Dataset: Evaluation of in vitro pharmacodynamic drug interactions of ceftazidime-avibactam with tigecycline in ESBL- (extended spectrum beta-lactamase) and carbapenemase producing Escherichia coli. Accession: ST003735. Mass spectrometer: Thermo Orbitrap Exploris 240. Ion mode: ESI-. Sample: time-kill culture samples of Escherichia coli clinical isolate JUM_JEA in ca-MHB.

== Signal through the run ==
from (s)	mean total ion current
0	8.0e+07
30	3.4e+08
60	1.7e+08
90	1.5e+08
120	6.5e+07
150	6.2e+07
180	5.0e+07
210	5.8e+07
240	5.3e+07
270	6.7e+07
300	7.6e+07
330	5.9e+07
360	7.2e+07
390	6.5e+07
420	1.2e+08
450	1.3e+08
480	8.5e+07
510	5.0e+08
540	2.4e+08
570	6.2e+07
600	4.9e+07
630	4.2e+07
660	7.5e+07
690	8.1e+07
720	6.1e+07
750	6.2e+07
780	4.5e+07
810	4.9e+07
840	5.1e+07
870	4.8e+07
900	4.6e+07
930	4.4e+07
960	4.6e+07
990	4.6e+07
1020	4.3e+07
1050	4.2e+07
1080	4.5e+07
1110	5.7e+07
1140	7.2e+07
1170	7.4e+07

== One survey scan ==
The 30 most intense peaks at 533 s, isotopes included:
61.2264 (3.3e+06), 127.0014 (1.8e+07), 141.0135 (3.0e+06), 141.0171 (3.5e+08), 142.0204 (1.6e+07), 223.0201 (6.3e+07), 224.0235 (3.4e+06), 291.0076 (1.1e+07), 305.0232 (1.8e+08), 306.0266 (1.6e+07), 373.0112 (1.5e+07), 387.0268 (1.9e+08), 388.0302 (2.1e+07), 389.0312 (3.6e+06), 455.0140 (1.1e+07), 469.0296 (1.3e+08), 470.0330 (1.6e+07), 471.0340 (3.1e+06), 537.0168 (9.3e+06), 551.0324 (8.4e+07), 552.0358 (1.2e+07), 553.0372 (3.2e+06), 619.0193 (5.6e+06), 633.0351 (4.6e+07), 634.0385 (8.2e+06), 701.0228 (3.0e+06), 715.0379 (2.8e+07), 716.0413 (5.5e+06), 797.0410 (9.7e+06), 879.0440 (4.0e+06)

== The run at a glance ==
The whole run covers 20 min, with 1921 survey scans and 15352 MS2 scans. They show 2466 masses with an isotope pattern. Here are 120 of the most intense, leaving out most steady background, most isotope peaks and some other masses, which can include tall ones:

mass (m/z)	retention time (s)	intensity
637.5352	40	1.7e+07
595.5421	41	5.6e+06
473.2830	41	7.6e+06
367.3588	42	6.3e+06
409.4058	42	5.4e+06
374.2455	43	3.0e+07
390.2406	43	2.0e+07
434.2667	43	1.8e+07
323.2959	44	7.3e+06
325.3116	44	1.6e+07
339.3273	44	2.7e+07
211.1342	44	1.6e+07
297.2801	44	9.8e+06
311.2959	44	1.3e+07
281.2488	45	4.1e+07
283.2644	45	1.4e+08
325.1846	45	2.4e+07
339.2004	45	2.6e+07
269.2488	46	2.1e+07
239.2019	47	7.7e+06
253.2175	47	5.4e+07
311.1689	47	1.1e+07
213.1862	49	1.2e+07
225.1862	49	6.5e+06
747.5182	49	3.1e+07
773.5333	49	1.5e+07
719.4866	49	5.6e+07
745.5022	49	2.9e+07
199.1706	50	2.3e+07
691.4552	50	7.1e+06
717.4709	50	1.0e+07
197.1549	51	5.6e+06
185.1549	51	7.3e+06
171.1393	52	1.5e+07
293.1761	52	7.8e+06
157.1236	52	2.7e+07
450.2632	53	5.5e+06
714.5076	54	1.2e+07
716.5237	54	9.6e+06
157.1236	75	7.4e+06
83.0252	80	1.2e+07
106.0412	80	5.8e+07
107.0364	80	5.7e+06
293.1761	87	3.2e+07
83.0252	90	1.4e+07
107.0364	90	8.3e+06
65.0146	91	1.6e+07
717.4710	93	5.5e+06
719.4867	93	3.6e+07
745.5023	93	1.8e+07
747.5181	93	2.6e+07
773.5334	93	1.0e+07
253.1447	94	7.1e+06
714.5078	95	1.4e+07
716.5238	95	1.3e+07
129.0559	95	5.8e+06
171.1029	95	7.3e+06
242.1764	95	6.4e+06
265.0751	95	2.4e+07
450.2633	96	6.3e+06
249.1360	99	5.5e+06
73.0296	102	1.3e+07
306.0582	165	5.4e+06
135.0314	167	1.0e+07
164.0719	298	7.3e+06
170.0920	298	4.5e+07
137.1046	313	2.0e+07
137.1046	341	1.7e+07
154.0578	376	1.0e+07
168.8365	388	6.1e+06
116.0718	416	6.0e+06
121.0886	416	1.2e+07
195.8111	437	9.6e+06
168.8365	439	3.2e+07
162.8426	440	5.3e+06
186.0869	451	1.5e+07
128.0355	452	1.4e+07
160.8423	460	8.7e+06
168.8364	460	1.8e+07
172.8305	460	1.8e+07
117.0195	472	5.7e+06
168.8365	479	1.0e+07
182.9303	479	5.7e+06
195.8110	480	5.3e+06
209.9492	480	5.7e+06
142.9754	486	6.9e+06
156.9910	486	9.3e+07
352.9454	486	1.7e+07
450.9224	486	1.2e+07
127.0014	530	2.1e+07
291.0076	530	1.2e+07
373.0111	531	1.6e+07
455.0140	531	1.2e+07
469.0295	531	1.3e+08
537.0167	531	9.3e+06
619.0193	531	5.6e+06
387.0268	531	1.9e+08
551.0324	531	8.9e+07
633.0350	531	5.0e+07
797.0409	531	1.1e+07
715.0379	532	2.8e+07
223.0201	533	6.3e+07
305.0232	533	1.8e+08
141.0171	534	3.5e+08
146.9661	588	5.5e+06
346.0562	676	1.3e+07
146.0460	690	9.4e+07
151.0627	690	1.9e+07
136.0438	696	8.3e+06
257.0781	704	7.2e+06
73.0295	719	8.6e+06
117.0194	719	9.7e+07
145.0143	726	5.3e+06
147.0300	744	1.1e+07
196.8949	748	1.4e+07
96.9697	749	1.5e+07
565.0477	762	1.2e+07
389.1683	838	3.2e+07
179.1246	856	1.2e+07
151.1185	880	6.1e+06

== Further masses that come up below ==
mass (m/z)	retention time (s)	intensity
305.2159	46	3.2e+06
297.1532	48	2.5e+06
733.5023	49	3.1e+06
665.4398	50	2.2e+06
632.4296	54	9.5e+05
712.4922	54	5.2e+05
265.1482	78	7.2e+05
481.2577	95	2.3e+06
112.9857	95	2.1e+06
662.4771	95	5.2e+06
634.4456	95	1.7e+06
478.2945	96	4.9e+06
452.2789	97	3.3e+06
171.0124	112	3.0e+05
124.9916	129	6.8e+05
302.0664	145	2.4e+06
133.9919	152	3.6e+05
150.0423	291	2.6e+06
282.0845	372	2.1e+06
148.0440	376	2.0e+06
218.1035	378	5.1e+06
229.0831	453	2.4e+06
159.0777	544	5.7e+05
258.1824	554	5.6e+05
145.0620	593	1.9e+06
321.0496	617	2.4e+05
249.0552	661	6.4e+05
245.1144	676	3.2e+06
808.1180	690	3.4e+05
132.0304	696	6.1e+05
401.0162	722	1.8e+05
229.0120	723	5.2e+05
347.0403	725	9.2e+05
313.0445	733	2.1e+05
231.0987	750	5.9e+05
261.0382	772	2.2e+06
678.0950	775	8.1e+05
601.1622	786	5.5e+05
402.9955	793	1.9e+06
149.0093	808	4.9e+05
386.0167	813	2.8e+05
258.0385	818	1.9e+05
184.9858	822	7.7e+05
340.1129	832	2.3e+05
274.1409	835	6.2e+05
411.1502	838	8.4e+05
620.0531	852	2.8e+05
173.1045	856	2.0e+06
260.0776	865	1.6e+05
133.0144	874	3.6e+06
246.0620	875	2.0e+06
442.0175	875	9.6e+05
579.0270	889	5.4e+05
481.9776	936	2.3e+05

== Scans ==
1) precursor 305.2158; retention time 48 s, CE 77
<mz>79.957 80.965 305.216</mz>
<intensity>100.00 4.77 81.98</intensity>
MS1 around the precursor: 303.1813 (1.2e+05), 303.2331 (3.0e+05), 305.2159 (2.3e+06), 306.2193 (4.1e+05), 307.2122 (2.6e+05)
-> [M-H]- of C16H34O3S; probably 1-Hexadecanesulfonic acid, CCCCCCCCCCCCCCCCS(=O)(=O)O or a near isomer. Confidence 0.80. Likely class: Organic sulfonic acids and derivatives.
Peaks: 80.965: HO3S-; 305.216: C16H33O3S- (precursor)

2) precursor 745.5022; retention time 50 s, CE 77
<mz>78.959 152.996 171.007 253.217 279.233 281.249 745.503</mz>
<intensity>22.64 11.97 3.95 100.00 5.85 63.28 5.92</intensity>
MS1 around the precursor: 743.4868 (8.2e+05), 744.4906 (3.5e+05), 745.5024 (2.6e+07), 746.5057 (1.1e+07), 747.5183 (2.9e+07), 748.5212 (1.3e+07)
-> phosphatidylglycerol (or its isomer BMP); PG 16:1_18:1; C40H75O10P; [M-H]-.
Peaks: 78.959: O3P-; 152.996: C3H6O5P-; 253.217: C16H29O2-; 279.233: C18H31O2-; 281.249: C18H33O2-; 745.503: C40H74O10P- (precursor)

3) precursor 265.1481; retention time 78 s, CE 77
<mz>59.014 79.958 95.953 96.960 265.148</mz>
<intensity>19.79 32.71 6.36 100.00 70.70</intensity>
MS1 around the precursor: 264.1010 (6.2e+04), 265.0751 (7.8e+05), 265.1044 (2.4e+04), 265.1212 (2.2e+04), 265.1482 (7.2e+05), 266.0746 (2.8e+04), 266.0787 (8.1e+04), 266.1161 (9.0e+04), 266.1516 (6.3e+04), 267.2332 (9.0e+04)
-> [M-H]- of C12H26O4S: Dodecyl sulfate, CCCCCCCCCCCCOS(=O)(=O)O, or an isomer much like it. Confidence 0.90. Likely class: Organic sulfuric acids and derivatives.
Peaks: 59.014: C2H3O2-; 96.960: HO4S- (C12H24 lost); 265.148: C12H25O4S- (precursor)

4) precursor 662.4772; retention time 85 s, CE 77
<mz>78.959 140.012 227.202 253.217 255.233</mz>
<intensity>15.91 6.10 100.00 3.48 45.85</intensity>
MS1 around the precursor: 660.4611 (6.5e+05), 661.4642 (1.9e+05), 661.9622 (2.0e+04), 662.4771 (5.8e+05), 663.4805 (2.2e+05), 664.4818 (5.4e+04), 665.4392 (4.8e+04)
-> PE 14:0_16:0, C35H70NO8P, [M-H]-; phosphatidylethanolamine by its class-specific fragments.
Peaks: 78.959: O3P-; 140.012: C2H7NO4P-; 227.202: C14H27O2-; 255.233: C16H31O2-

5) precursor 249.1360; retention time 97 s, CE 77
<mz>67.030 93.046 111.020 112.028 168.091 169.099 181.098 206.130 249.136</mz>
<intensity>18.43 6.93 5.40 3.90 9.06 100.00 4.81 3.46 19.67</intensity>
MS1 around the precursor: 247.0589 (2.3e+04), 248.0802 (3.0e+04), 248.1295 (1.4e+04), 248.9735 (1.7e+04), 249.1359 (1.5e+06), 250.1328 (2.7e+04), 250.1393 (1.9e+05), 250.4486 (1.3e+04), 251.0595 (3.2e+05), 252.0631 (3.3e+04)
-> Tentatively Cyclo(histidyl-leucyl), CC(C)CC1NC(=O)C(Cc2cnc[nH]2)NC1=O or a related isomer (C12H18N4O2, [M-H]-). Confidence 0.67. Likely class: Carboxylic acids and derivatives.
Peaks: 67.030: C3H3N2- (C9H14N2O2 lost); 93.046: C5H5N2- (C7H12N2O2 lost); 111.020: C4H3N2O2- (C8H14N2 lost); 169.099: C8H13N2O2- (C4H4N2 lost); 181.098: C9H13N2O2- (C3H4N2 lost); 249.136: C12H17N4O2- (precursor)

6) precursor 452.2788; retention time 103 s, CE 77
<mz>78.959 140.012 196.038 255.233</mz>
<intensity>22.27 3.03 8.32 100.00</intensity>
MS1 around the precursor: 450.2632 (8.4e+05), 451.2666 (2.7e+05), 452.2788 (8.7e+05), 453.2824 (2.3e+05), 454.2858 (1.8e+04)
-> Level 3: LPE 16:0 | C21H44NO7P | [M-H]-. Branching and the place of the chain on the backbone are not determined.
Peaks: 78.959: O3P-; 196.038: C5H11NO5P-; 255.233: C16H31O2- (C5H12NO5P lost)

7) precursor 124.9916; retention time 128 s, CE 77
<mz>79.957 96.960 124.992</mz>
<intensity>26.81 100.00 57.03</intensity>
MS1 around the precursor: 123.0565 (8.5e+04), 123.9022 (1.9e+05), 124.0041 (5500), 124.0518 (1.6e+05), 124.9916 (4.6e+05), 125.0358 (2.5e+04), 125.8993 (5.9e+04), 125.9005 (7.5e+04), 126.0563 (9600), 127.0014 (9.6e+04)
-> [M-H]- of C2H6O4S, probably Ethyl sulfate, CCOS(=O)(=O)O. Confidence 0.80. Likely class: Organic sulfuric acids and derivatives.
Chance of each structure for C2H6O4S [M-H]-: Ethyl sulfate, CCOS(=O)(=O)O (80%); not listed (20%)
Peaks: 96.960: HO4S- hydrogen sulfate; 124.992: C2H5O4S- (precursor)

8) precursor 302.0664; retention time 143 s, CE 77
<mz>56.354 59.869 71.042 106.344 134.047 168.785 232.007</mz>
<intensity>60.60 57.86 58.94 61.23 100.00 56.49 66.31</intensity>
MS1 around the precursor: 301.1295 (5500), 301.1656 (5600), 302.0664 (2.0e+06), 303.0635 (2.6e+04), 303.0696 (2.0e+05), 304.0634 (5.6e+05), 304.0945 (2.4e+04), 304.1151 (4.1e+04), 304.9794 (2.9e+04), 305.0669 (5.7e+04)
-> Tentatively Adenosine, Nc1ncnc2c1ncn2C1OC(CO)C(O)C1O (C10H13N5O4, [M+Cl]-). Some main peaks are unassigned, so the spectrum may be mixed.

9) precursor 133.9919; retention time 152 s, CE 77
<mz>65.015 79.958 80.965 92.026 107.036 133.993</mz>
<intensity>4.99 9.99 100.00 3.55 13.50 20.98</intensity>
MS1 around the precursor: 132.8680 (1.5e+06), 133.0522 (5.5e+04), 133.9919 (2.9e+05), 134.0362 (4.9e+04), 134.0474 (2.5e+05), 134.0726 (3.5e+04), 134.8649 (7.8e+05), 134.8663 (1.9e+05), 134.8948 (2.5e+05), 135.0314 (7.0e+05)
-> [M-H]- of C3H5NO3S, probably 2-cyanoethanesulfonic acid, N#CCCS(=O)(=O)O. Confidence 0.78. Likely class: Organic sulfonic acids and derivatives. The spectrum may be mixed.
Chance of each structure for C3H5NO3S [M-H]-: 2-cyanoethanesulfonic acid, N#CCCS(=O)(=O)O (78%); not listed (22%)
Peaks: 80.965: HO3S- (C3H3N lost); 133.993: C3H4NO3S- (precursor)

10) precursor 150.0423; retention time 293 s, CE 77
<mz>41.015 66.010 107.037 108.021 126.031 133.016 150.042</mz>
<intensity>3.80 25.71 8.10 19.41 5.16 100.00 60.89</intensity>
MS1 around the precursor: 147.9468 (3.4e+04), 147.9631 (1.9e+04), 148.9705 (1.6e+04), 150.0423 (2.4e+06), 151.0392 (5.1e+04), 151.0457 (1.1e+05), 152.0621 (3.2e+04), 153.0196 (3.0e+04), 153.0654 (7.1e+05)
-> C5H5N5O, seen as [M-H]-. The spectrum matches guanine, Nc1nc(=O)c2[nH]cnc2[nH]1 (MSI level 2). Class: Organoheterocyclic compounds > Imidazopyrimidines.
Peaks: 107.037: C4H3N4- (HNCO lost); 108.021: C4H2N3O- (CH2N2 lost); 150.042: C5H4N5O- (precursor)

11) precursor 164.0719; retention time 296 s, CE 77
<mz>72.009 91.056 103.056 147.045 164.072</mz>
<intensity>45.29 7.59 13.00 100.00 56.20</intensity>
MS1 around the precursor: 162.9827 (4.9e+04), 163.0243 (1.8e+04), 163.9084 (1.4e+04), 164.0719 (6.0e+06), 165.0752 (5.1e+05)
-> C9H11NO2, seen as [M-H]-; assigned to Phenylalanine, NC(Cc1ccccc1)C(=O)O. Confidence 0.97. Likely class: Carboxylic acids and derivatives.
Chance of each structure for C9H11NO2 [M-H]-: Phenylalanine, NC(Cc1ccccc1)C(=O)O (97%); not listed (3%)
Peaks: 72.009: C2H2NO2- (C7H8 lost); 91.056: C7H7- from *Cc1ccccc1; 103.056: C8H7- (CH3NO2 lost); 147.045: C9H7O2- (NH3 lost); 164.072: C9H10NO2- (precursor)

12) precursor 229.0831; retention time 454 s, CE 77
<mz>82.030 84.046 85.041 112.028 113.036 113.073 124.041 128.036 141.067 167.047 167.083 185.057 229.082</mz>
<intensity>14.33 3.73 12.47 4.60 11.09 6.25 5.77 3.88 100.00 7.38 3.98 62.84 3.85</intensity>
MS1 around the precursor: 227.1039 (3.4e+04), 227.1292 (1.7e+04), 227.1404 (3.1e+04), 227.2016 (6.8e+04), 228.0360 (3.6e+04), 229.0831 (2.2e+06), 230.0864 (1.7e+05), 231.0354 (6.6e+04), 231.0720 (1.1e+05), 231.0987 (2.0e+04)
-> [M-H]- of C9H14N2O5; probably CC(O)C(NC(=O)C1CCC(=O)N1)C(=O)O or a near isomer. Confidence 0.73. Likely class: Carboxylic acids and derivatives.
Peaks: 82.030: C4H4NO- (C5H9NO4 lost); 85.041: C3H5N2O- (C6H8O4 lost); 113.036: C4H5N2O2- (C5H8O3 lost); 113.073: C5H9N2O- (C4H4O4 lost); 124.041: C6H6NO2- (C3H7NO3 lost); 141.067: C6H9N2O2- (C3H4O3 lost); 167.047: C7H7N2O3- (C2H6O2 lost); 185.057: C7H9N2O4- (C2H4O lost); 229.082: C9H13N2O5- (precursor)

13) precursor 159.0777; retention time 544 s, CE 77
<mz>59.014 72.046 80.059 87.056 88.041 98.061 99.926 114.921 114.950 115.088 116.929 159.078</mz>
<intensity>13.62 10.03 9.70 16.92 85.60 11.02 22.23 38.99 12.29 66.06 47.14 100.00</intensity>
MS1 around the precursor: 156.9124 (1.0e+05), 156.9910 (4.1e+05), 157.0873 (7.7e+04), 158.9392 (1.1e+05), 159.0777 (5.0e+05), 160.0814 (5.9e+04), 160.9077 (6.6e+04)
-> [M-H]- of C6H12N2O3; probably alanyl-L-alanine, CC(N)C(=O)NC(C)C(=O)O or a near isomer. Confidence 0.84. Likely class: Carboxylic acids and derivatives.
Peaks: 59.014: C2H3O2- (C4H8N2O lost); 72.046: C3H6NO- (C3H5NO2 lost); 87.056: C3H7N2O- (C3H4O2 lost); 88.041: C3H6NO2- (C3H5NO lost); 98.061: C5H8NO- (CH3NO2 lost); 115.088: C5H11N2O- (CO2 lost); 159.078: C6H11N2O3- (precursor)

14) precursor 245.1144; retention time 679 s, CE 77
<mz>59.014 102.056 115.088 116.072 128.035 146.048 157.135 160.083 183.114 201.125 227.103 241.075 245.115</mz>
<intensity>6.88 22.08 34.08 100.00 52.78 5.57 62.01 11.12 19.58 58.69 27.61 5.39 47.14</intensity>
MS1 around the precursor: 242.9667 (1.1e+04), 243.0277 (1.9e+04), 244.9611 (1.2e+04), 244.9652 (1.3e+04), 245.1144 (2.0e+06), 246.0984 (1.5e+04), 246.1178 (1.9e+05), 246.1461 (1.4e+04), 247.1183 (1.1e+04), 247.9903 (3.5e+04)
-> [M-H]-, C10H18N2O5, CC(C)C(N)C(=O)NC(CCC(=O)O)C(=O)O, Val-Glu [level 2]. Belongs to Carboxylic acids and derivatives.
Peaks: 59.014: C2H3O2- acetate or sugar cross-ring ion; 102.056: C4H8NO2- (C6H9NO3 lost); 115.088: C5H11N2O- from *NC(=O)C(N)C(C)C; 116.072: C5H10NO2- (C5H7NO3 lost); 128.035: C5H6NO3- (C5H11NO2 lost); 157.135: C8H17N2O- (C2O4 lost); 183.114: C9H15N2O2- (CH2O3 lost); 201.125: C9H17N2O3- (CO2 lost); 227.103: C10H15N2O4- (H2O lost); 245.115: C10H17N2O5- (precursor)

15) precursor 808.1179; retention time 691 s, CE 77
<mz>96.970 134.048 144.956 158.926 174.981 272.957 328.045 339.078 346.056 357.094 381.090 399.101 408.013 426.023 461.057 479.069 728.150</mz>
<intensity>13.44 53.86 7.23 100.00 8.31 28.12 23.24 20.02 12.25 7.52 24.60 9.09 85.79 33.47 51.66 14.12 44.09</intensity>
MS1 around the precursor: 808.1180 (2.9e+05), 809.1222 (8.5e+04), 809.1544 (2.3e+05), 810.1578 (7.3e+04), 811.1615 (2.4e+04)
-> C23H38N7O17P3S, seen as [M-H]-. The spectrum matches Acetyl-CoA, CC(=O)SCCNC(=O)CCNC(=O)C(O)C(C)(C)COP(=O)(O)OP(=O)(O)OCC1OC(n2cnc3c(N)ncnc32)C(O)C1OP(=O)(O)O (MSI level 2). Belongs to Lipids and lipid-like molecules > Fatty Acyls.
Peaks: 96.970: H2O4P- dihydrogen phosphate; 134.048: C5H4N5- deprotonated adenine; 174.981: C5H4O5P-

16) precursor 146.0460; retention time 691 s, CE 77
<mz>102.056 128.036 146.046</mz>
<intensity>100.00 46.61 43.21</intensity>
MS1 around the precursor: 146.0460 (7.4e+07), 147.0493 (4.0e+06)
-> C5H9NO4, seen as [M-H]-; assigned to glutamic acid, NC(CCC(=O)O)C(=O)O. Confidence 0.96. Likely class: Carboxylic acids and derivatives.
Chance of each structure for C5H9NO4 [M-H]-: glutamic acid, NC(CCC(=O)O)C(=O)O (96%); not listed (4%)
Peaks: 102.056: C4H8NO2- (CO2 lost); 128.036: C5H6NO3- (H2O lost); 146.046: C5H8NO4- (precursor)

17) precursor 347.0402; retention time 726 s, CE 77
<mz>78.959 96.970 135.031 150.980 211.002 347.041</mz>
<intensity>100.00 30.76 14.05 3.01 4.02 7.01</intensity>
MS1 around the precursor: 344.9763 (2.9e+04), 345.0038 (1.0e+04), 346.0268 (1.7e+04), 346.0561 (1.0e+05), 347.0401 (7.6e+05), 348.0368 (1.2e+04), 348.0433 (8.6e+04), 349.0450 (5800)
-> C10H13N4O8P, seen as [M-H]-. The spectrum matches Inosine-5'-monophosphate, O=c1nc[nH]c2c1ncn2C1OC(COP(=O)(O)O)C(O)C1O (MSI level 2). Compound class: Nucleosides, nucleotides, and analogues / Purine nucleotides.
Peaks: 78.959: O3P- metaphosphate; 96.970: H2O4P- dihydrogen phosphate; 135.031: C5H3N4O- from *n1cnc2c(=O)nc[nH]c21; 150.980: C3H4O5P- (C7H8N4O3 lost); 347.041: C10H12N4O8P- (precursor)

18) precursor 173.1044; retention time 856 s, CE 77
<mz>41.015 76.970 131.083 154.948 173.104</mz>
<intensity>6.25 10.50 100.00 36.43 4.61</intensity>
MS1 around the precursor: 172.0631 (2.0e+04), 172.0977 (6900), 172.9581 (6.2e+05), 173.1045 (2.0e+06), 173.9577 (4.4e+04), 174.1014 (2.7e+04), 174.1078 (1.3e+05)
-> [M-H]- of C6H14N4O2, probably Arginine, NC(N)=NCCCC(N)C(=O)O. Confidence 0.89. Likely class: Carboxylic acids and derivatives.
Chance of each structure for C6H14N4O2 [M-H]-: Arginine, NC(N)=NCCCC(N)C(=O)O (89%); not listed (11%)
Peaks: 131.083: C5H11N2O2- (CH2N2 lost); 173.104: C6H13N4O2- (precursor)

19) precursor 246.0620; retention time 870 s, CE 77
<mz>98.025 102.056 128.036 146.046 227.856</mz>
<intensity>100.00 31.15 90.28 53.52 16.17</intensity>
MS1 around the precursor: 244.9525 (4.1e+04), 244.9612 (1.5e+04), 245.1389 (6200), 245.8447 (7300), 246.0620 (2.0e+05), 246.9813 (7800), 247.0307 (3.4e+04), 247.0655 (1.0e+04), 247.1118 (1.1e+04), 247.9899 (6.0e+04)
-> [M-H]- of C9H13NO7, probably N(2)-Succinylglutamate, O=C(O)CCC(=O)NC(CCC(=O)O)C(=O)O. Confidence 0.71. Likely class: Carboxylic acids and derivatives.
Chance of each structure for C9H13NO7 [M-H]-: N(2)-Succinylglutamate, O=C(O)CCC(=O)NC(CCC(=O)O)C(=O)O (71%); not listed (29%)
Peaks: 98.025: C4H4NO2- (C5H8O5 lost); 102.056: C4H8NO2- (C5H4O5 lost); 128.036: C5H6NO3- (C4H6O4 lost); 146.046: C5H8NO4- from *NC(CCC(=O)O)C(=O)O

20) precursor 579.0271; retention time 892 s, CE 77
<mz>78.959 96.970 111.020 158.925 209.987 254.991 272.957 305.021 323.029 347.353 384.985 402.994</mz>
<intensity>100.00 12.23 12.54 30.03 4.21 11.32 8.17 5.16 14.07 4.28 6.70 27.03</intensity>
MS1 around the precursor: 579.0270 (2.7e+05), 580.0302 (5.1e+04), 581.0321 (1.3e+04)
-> Putatively Uridine 5'-diphosphoglucuronic acid (C15H22N2O18P2, [M-H]-): O=C(O)C1OC(OP(=O)(O)OP(=O)(O)OCC2OC(n3ccc(O)nc3=O)C(O)C2O)C(O)C(O)C1O Regioisomers cannot be ruled out by MS2. Compound class: Pyrimidine nucleotides.
Peaks: 78.959: O3P-; 96.970: H2O4P-; 111.020: C4H3N2O2-; 272.957: C5H7O9P2-; 305.021: C7H15O9P2-; 323.029: C9H12N2O9P-; 384.985: C9H11N2O11P2- (C6H10O7 lost)

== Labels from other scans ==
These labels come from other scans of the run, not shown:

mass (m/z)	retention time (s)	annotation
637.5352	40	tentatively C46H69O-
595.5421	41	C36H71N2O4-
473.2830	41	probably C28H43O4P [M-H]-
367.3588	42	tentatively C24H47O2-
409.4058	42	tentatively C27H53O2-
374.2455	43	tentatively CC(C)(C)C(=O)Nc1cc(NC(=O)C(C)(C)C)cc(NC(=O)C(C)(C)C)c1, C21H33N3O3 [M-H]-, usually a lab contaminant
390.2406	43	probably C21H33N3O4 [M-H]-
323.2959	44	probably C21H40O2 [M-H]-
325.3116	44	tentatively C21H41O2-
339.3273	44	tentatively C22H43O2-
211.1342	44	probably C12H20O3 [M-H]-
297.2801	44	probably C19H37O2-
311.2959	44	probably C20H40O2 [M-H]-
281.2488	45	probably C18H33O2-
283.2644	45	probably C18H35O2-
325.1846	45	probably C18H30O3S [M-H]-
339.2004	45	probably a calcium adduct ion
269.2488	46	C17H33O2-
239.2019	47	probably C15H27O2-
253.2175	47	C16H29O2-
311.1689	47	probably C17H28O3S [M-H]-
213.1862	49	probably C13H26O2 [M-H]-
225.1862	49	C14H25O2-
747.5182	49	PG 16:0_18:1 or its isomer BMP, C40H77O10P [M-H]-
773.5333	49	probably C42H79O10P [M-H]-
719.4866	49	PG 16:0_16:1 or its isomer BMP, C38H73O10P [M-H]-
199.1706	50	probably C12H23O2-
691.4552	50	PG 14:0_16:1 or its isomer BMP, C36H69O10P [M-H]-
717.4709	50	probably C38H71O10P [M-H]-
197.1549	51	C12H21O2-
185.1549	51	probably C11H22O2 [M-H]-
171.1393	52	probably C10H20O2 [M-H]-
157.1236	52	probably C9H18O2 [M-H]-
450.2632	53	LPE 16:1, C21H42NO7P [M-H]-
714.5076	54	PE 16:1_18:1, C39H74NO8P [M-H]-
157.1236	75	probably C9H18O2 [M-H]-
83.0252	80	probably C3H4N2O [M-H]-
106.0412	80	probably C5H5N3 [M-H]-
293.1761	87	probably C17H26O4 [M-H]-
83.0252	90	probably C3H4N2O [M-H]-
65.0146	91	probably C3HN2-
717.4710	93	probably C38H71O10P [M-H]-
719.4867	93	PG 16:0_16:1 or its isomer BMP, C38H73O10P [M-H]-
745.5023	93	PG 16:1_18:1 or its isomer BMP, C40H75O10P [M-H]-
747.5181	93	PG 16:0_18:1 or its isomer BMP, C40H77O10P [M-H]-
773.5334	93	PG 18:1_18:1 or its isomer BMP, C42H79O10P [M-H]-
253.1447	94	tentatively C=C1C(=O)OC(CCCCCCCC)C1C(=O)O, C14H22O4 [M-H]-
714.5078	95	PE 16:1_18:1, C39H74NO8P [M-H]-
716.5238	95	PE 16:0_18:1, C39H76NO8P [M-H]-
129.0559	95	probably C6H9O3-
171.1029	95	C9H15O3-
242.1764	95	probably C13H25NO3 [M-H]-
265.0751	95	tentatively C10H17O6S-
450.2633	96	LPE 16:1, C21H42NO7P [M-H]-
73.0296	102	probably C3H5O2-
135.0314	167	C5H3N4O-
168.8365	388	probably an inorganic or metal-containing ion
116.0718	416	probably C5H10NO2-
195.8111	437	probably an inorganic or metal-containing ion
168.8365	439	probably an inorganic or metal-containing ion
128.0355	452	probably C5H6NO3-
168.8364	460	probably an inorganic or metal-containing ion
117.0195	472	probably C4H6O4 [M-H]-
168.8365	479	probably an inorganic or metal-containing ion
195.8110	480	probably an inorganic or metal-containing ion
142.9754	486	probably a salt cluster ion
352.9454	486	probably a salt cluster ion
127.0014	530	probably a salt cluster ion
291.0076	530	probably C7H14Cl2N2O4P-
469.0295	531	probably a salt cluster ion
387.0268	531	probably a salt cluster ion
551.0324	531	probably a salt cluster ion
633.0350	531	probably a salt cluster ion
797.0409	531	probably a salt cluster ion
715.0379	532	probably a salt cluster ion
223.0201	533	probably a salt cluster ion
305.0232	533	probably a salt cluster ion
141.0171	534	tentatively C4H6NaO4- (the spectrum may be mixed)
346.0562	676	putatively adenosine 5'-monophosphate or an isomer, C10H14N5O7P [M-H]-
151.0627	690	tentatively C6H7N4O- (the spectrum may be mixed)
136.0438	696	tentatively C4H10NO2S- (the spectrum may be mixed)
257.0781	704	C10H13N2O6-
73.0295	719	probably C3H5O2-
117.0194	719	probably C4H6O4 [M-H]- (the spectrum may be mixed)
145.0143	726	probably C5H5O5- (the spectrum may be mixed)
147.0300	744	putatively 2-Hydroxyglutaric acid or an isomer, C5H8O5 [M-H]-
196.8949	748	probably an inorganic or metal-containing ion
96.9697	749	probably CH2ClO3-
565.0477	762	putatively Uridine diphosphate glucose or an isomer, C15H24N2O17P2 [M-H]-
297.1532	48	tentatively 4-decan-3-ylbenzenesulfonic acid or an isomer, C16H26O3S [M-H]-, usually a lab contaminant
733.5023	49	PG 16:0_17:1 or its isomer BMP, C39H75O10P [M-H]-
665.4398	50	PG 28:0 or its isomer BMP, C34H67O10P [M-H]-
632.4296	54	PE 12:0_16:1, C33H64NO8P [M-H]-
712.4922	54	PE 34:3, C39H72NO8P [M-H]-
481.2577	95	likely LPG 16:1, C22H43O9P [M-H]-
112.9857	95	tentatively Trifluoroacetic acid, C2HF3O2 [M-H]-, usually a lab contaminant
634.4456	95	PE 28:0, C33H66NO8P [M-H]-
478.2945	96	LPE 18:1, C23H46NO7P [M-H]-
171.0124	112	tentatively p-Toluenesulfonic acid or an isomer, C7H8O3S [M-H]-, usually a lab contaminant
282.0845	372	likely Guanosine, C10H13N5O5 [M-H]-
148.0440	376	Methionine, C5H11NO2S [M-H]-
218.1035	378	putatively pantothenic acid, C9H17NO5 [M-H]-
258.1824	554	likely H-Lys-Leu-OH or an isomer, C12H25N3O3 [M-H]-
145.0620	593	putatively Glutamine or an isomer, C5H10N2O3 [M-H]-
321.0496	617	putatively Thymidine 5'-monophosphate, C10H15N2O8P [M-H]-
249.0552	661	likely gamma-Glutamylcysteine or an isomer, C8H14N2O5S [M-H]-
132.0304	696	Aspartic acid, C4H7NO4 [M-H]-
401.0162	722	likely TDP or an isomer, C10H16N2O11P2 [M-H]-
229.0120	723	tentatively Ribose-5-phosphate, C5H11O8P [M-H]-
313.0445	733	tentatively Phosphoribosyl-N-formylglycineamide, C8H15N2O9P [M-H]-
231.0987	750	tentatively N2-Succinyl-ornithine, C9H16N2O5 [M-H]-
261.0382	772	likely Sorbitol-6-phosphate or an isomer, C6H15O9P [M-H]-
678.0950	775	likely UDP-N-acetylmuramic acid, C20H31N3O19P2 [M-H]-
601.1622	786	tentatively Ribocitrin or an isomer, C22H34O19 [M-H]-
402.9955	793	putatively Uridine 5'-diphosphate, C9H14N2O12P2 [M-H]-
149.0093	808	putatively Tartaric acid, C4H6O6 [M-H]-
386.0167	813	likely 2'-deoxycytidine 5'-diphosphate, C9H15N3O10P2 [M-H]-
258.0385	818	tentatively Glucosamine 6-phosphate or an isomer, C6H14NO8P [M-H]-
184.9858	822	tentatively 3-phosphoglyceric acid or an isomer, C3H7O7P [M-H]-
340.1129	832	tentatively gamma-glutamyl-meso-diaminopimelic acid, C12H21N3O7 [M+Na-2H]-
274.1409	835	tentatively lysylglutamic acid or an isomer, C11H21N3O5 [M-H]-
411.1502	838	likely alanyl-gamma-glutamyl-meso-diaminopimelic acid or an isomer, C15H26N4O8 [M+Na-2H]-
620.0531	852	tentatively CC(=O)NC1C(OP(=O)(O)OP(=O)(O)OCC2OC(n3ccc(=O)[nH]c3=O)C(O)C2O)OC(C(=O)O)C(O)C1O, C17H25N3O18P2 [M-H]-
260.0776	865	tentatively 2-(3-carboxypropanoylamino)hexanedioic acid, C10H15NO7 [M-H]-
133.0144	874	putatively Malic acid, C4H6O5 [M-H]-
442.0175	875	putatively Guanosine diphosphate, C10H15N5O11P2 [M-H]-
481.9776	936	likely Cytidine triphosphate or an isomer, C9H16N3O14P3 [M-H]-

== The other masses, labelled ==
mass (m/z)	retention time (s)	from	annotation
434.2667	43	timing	probably [M+CH3COO]- of the molecule that gives 374.2455 (C21H33N3O3), usually a lab contaminant
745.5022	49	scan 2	PG 16:1_18:1 or its isomer BMP, C40H75O10P [M-H]-
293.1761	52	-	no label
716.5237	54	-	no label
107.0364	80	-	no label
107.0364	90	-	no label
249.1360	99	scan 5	tentatively Cyclo(histidyl-leucyl) or an isomer, C12H18N4O2 [M-H]-
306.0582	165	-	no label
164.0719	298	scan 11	Phenylalanine, C9H11NO2 [M-H]-
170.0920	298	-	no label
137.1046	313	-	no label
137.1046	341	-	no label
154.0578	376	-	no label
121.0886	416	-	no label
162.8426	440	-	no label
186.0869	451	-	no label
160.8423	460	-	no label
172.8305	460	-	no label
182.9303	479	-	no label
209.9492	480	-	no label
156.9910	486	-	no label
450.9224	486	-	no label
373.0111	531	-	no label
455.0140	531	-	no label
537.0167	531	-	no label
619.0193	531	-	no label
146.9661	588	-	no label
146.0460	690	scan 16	glutamic acid, C5H9NO4 [M-H]-
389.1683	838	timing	probably [M-H]- of the molecule that gives 411.1502 (C15H26N4O8)
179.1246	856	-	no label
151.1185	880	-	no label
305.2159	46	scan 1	likely 1-Hexadecanesulfonic acid or an isomer, C16H34O3S [M-H]-, usually a lab contaminant
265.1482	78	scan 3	Dodecyl sulfate or an isomer, C12H26O4S [M-H]-, usually a lab contaminant
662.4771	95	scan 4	PE 14:0_16:0, C35H70NO8P [M-H]-
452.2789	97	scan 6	LPE 16:0, C21H44NO7P [M-H]-
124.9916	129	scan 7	likely Ethyl sulfate, C2H6O4S [M-H]-
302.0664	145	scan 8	tentatively Adenosine, C10H13N5O4 [M+Cl]- (the spectrum may be mixed)
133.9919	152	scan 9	likely 2-cyanoethanesulfonic acid, C3H5NO3S [M-H]- (the spectrum may be mixed)
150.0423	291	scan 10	putatively guanine, C5H5N5O [M-H]-
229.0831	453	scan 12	likely CC(O)C(NC(=O)C1CCC(=O)N1)C(=O)O or an isomer, C9H14N2O5 [M-H]-
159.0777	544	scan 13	likely alanyl-L-alanine or an isomer, C6H12N2O3 [M-H]-
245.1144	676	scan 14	putatively Val-Glu, C10H18N2O5 [M-H]-
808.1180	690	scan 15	putatively Acetyl-CoA, C23H38N7O17P3S [M-H]-
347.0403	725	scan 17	putatively Inosine-5'-monophosphate, C10H13N4O8P [M-H]-
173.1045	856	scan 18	likely Arginine, C6H14N4O2 [M-H]-
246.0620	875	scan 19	likely N(2)-Succinylglutamate, C9H13NO7 [M-H]-
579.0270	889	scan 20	putatively Uridine 5'-diphosphoglucuronic acid or an isomer, C15H22N2O18P2 [M-H]-

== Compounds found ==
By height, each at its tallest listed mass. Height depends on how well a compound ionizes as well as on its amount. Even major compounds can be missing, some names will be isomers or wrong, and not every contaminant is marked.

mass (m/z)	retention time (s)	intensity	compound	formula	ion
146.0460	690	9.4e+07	glutamic acid	C5H9NO4	[M-H]-
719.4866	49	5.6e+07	PG 16:0_16:1 or its isomer BMP	C38H73O10P	[M-H]-
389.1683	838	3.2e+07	likely alanyl-gamma-glutamyl-meso-diaminopimelic acid or an isomer	C15H26N4O8	probably [M-H]-
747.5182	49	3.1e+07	PG 16:0_18:1 or its isomer BMP	C40H77O10P	[M-H]-
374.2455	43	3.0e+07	tentatively CC(C)(C)C(=O)Nc1cc(NC(=O)C(C)(C)C)cc(NC(=O)C(C)(C)C)c1, usually a lab contaminant	C21H33N3O3	[M-H]-
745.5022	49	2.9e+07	PG 16:1_18:1 or its isomer BMP	C40H75O10P	[M-H]-
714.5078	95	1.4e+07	PE 16:1_18:1	C39H74NO8P	[M-H]-
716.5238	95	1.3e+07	PE 16:0_18:1	C39H76NO8P	[M-H]-
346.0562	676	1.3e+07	putatively adenosine 5'-monophosphate or an isomer	C10H14N5O7P	[M-H]-
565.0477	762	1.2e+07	putatively Uridine diphosphate glucose or an isomer	C15H24N2O17P2	[M-H]-
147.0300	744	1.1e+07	putatively 2-Hydroxyglutaric acid or an isomer	C5H8O5	[M-H]-
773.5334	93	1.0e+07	PG 18:1_18:1 or its isomer BMP	C42H79O10P	[M-H]-
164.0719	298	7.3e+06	Phenylalanine	C9H11NO2	[M-H]-
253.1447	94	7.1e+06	tentatively C=C1C(=O)OC(CCCCCCCC)C1C(=O)O	C14H22O4	[M-H]-
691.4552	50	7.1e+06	PG 14:0_16:1 or its isomer BMP	C36H69O10P	[M-H]-
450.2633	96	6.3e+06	LPE 16:1	C21H42NO7P	[M-H]-
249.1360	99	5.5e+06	tentatively Cyclo(histidyl-leucyl) or an isomer	C12H18N4O2	[M-H]-
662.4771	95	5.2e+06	PE 14:0_16:0	C35H70NO8P	[M-H]-
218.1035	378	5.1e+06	putatively pantothenic acid	C9H17NO5	[M-H]-
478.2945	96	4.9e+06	LPE 18:1	C23H46NO7P	[M-H]-
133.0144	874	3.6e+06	putatively Malic acid	C4H6O5	[M-H]-
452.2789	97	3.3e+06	LPE 16:0	C21H44NO7P	[M-H]-
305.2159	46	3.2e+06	likely 1-Hexadecanesulfonic acid or an isomer, usually a lab contaminant	C16H34O3S	[M-H]-
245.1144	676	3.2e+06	putatively Val-Glu	C10H18N2O5	[M-H]-
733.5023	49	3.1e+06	PG 16:0_17:1 or its isomer BMP	C39H75O10P	[M-H]-
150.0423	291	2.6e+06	putatively guanine	C5H5N5O	[M-H]-
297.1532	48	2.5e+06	tentatively 4-decan-3-ylbenzenesulfonic acid or an isomer, usually a lab contaminant	C16H26O3S	[M-H]-
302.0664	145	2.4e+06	tentatively Adenosine (the spectrum may be mixed)	C10H13N5O4	[M+Cl]-
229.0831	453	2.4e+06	likely CC(O)C(NC(=O)C1CCC(=O)N1)C(=O)O or an isomer	C9H14N2O5	[M-H]-
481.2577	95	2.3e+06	likely LPG 16:1	C22H43O9P	[M-H]-
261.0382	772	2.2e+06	likely Sorbitol-6-phosphate or an isomer	C6H15O9P	[M-H]-
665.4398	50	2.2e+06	PG 28:0 or its isomer BMP	C34H67O10P	[M-H]-
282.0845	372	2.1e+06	likely Guanosine	C10H13N5O5	[M-H]-
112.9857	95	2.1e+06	tentatively Trifluoroacetic acid, usually a lab contaminant	C2HF3O2	[M-H]-
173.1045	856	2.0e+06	likely Arginine	C6H14N4O2	[M-H]-
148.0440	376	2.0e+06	Methionine	C5H11NO2S	[M-H]-
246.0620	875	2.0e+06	likely N(2)-Succinylglutamate	C9H13NO7	[M-H]-
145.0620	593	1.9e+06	putatively Glutamine or an isomer	C5H10N2O3	[M-H]-
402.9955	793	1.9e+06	putatively Uridine 5'-diphosphate	C9H14N2O12P2	[M-H]-
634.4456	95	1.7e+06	PE 28:0	C33H66NO8P	[M-H]-
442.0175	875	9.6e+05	putatively Guanosine diphosphate	C10H15N5O11P2	[M-H]-
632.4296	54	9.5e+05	PE 12:0_16:1	C33H64NO8P	[M-H]-
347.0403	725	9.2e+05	putatively Inosine-5'-monophosphate	C10H13N4O8P	[M-H]-
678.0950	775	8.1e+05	likely UDP-N-acetylmuramic acid	C20H31N3O19P2	[M-H]-
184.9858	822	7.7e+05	tentatively 3-phosphoglyceric acid or an isomer	C3H7O7P	[M-H]-
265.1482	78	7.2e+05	Dodecyl sulfate or an isomer, usually a lab contaminant	C12H26O4S	[M-H]-
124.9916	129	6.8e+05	likely Ethyl sulfate	C2H6O4S	[M-H]-
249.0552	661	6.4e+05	likely gamma-Glutamylcysteine or an isomer	C8H14N2O5S	[M-H]-
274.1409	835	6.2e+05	tentatively lysylglutamic acid or an isomer	C11H21N3O5	[M-H]-
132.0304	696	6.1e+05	Aspartic acid	C4H7NO4	[M-H]-
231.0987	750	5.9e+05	tentatively N2-Succinyl-ornithine	C9H16N2O5	[M-H]-
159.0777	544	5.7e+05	likely alanyl-L-alanine or an isomer	C6H12N2O3	[M-H]-
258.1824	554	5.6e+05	likely H-Lys-Leu-OH or an isomer	C12H25N3O3	[M-H]-
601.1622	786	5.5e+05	tentatively Ribocitrin or an isomer	C22H34O19	[M-H]-
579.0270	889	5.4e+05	putatively Uridine 5'-diphosphoglucuronic acid or an isomer	C15H22N2O18P2	[M-H]-
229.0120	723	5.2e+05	tentatively Ribose-5-phosphate	C5H11O8P	[M-H]-
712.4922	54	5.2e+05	PE 34:3	C39H72NO8P	[M-H]-
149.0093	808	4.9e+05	putatively Tartaric acid	C4H6O6	[M-H]-
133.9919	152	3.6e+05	likely 2-cyanoethanesulfonic acid (the spectrum may be mixed)	C3H5NO3S	[M-H]-
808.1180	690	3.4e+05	putatively Acetyl-CoA	C23H38N7O17P3S	[M-H]-
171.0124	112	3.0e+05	tentatively p-Toluenesulfonic acid or an isomer, usually a lab contaminant	C7H8O3S	[M-H]-
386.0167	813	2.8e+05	likely 2'-deoxycytidine 5'-diphosphate	C9H15N3O10P2	[M-H]-
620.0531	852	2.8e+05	tentatively CC(=O)NC1C(OP(=O)(O)OP(=O)(O)OCC2OC(n3ccc(=O)[nH]c3=O)C(O)C2O)OC(C(=O)O)C(O)C1O	C17H25N3O18P2	[M-H]-
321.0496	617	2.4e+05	putatively Thymidine 5'-monophosphate	C10H15N2O8P	[M-H]-
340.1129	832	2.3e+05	tentatively gamma-glutamyl-meso-diaminopimelic acid	C12H21N3O7	[M+Na-2H]-
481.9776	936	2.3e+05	likely Cytidine triphosphate or an isomer	C9H16N3O14P3	[M-H]-
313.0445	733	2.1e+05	tentatively Phosphoribosyl-N-formylglycineamide	C8H15N2O9P	[M-H]-
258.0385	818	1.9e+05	tentatively Glucosamine 6-phosphate or an isomer	C6H14NO8P	[M-H]-
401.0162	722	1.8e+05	likely TDP or an isomer	C10H16N2O11P2	[M-H]-
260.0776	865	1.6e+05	tentatively 2-(3-carboxypropanoylamino)hexanedioic acid	C10H15NO7	[M-H]-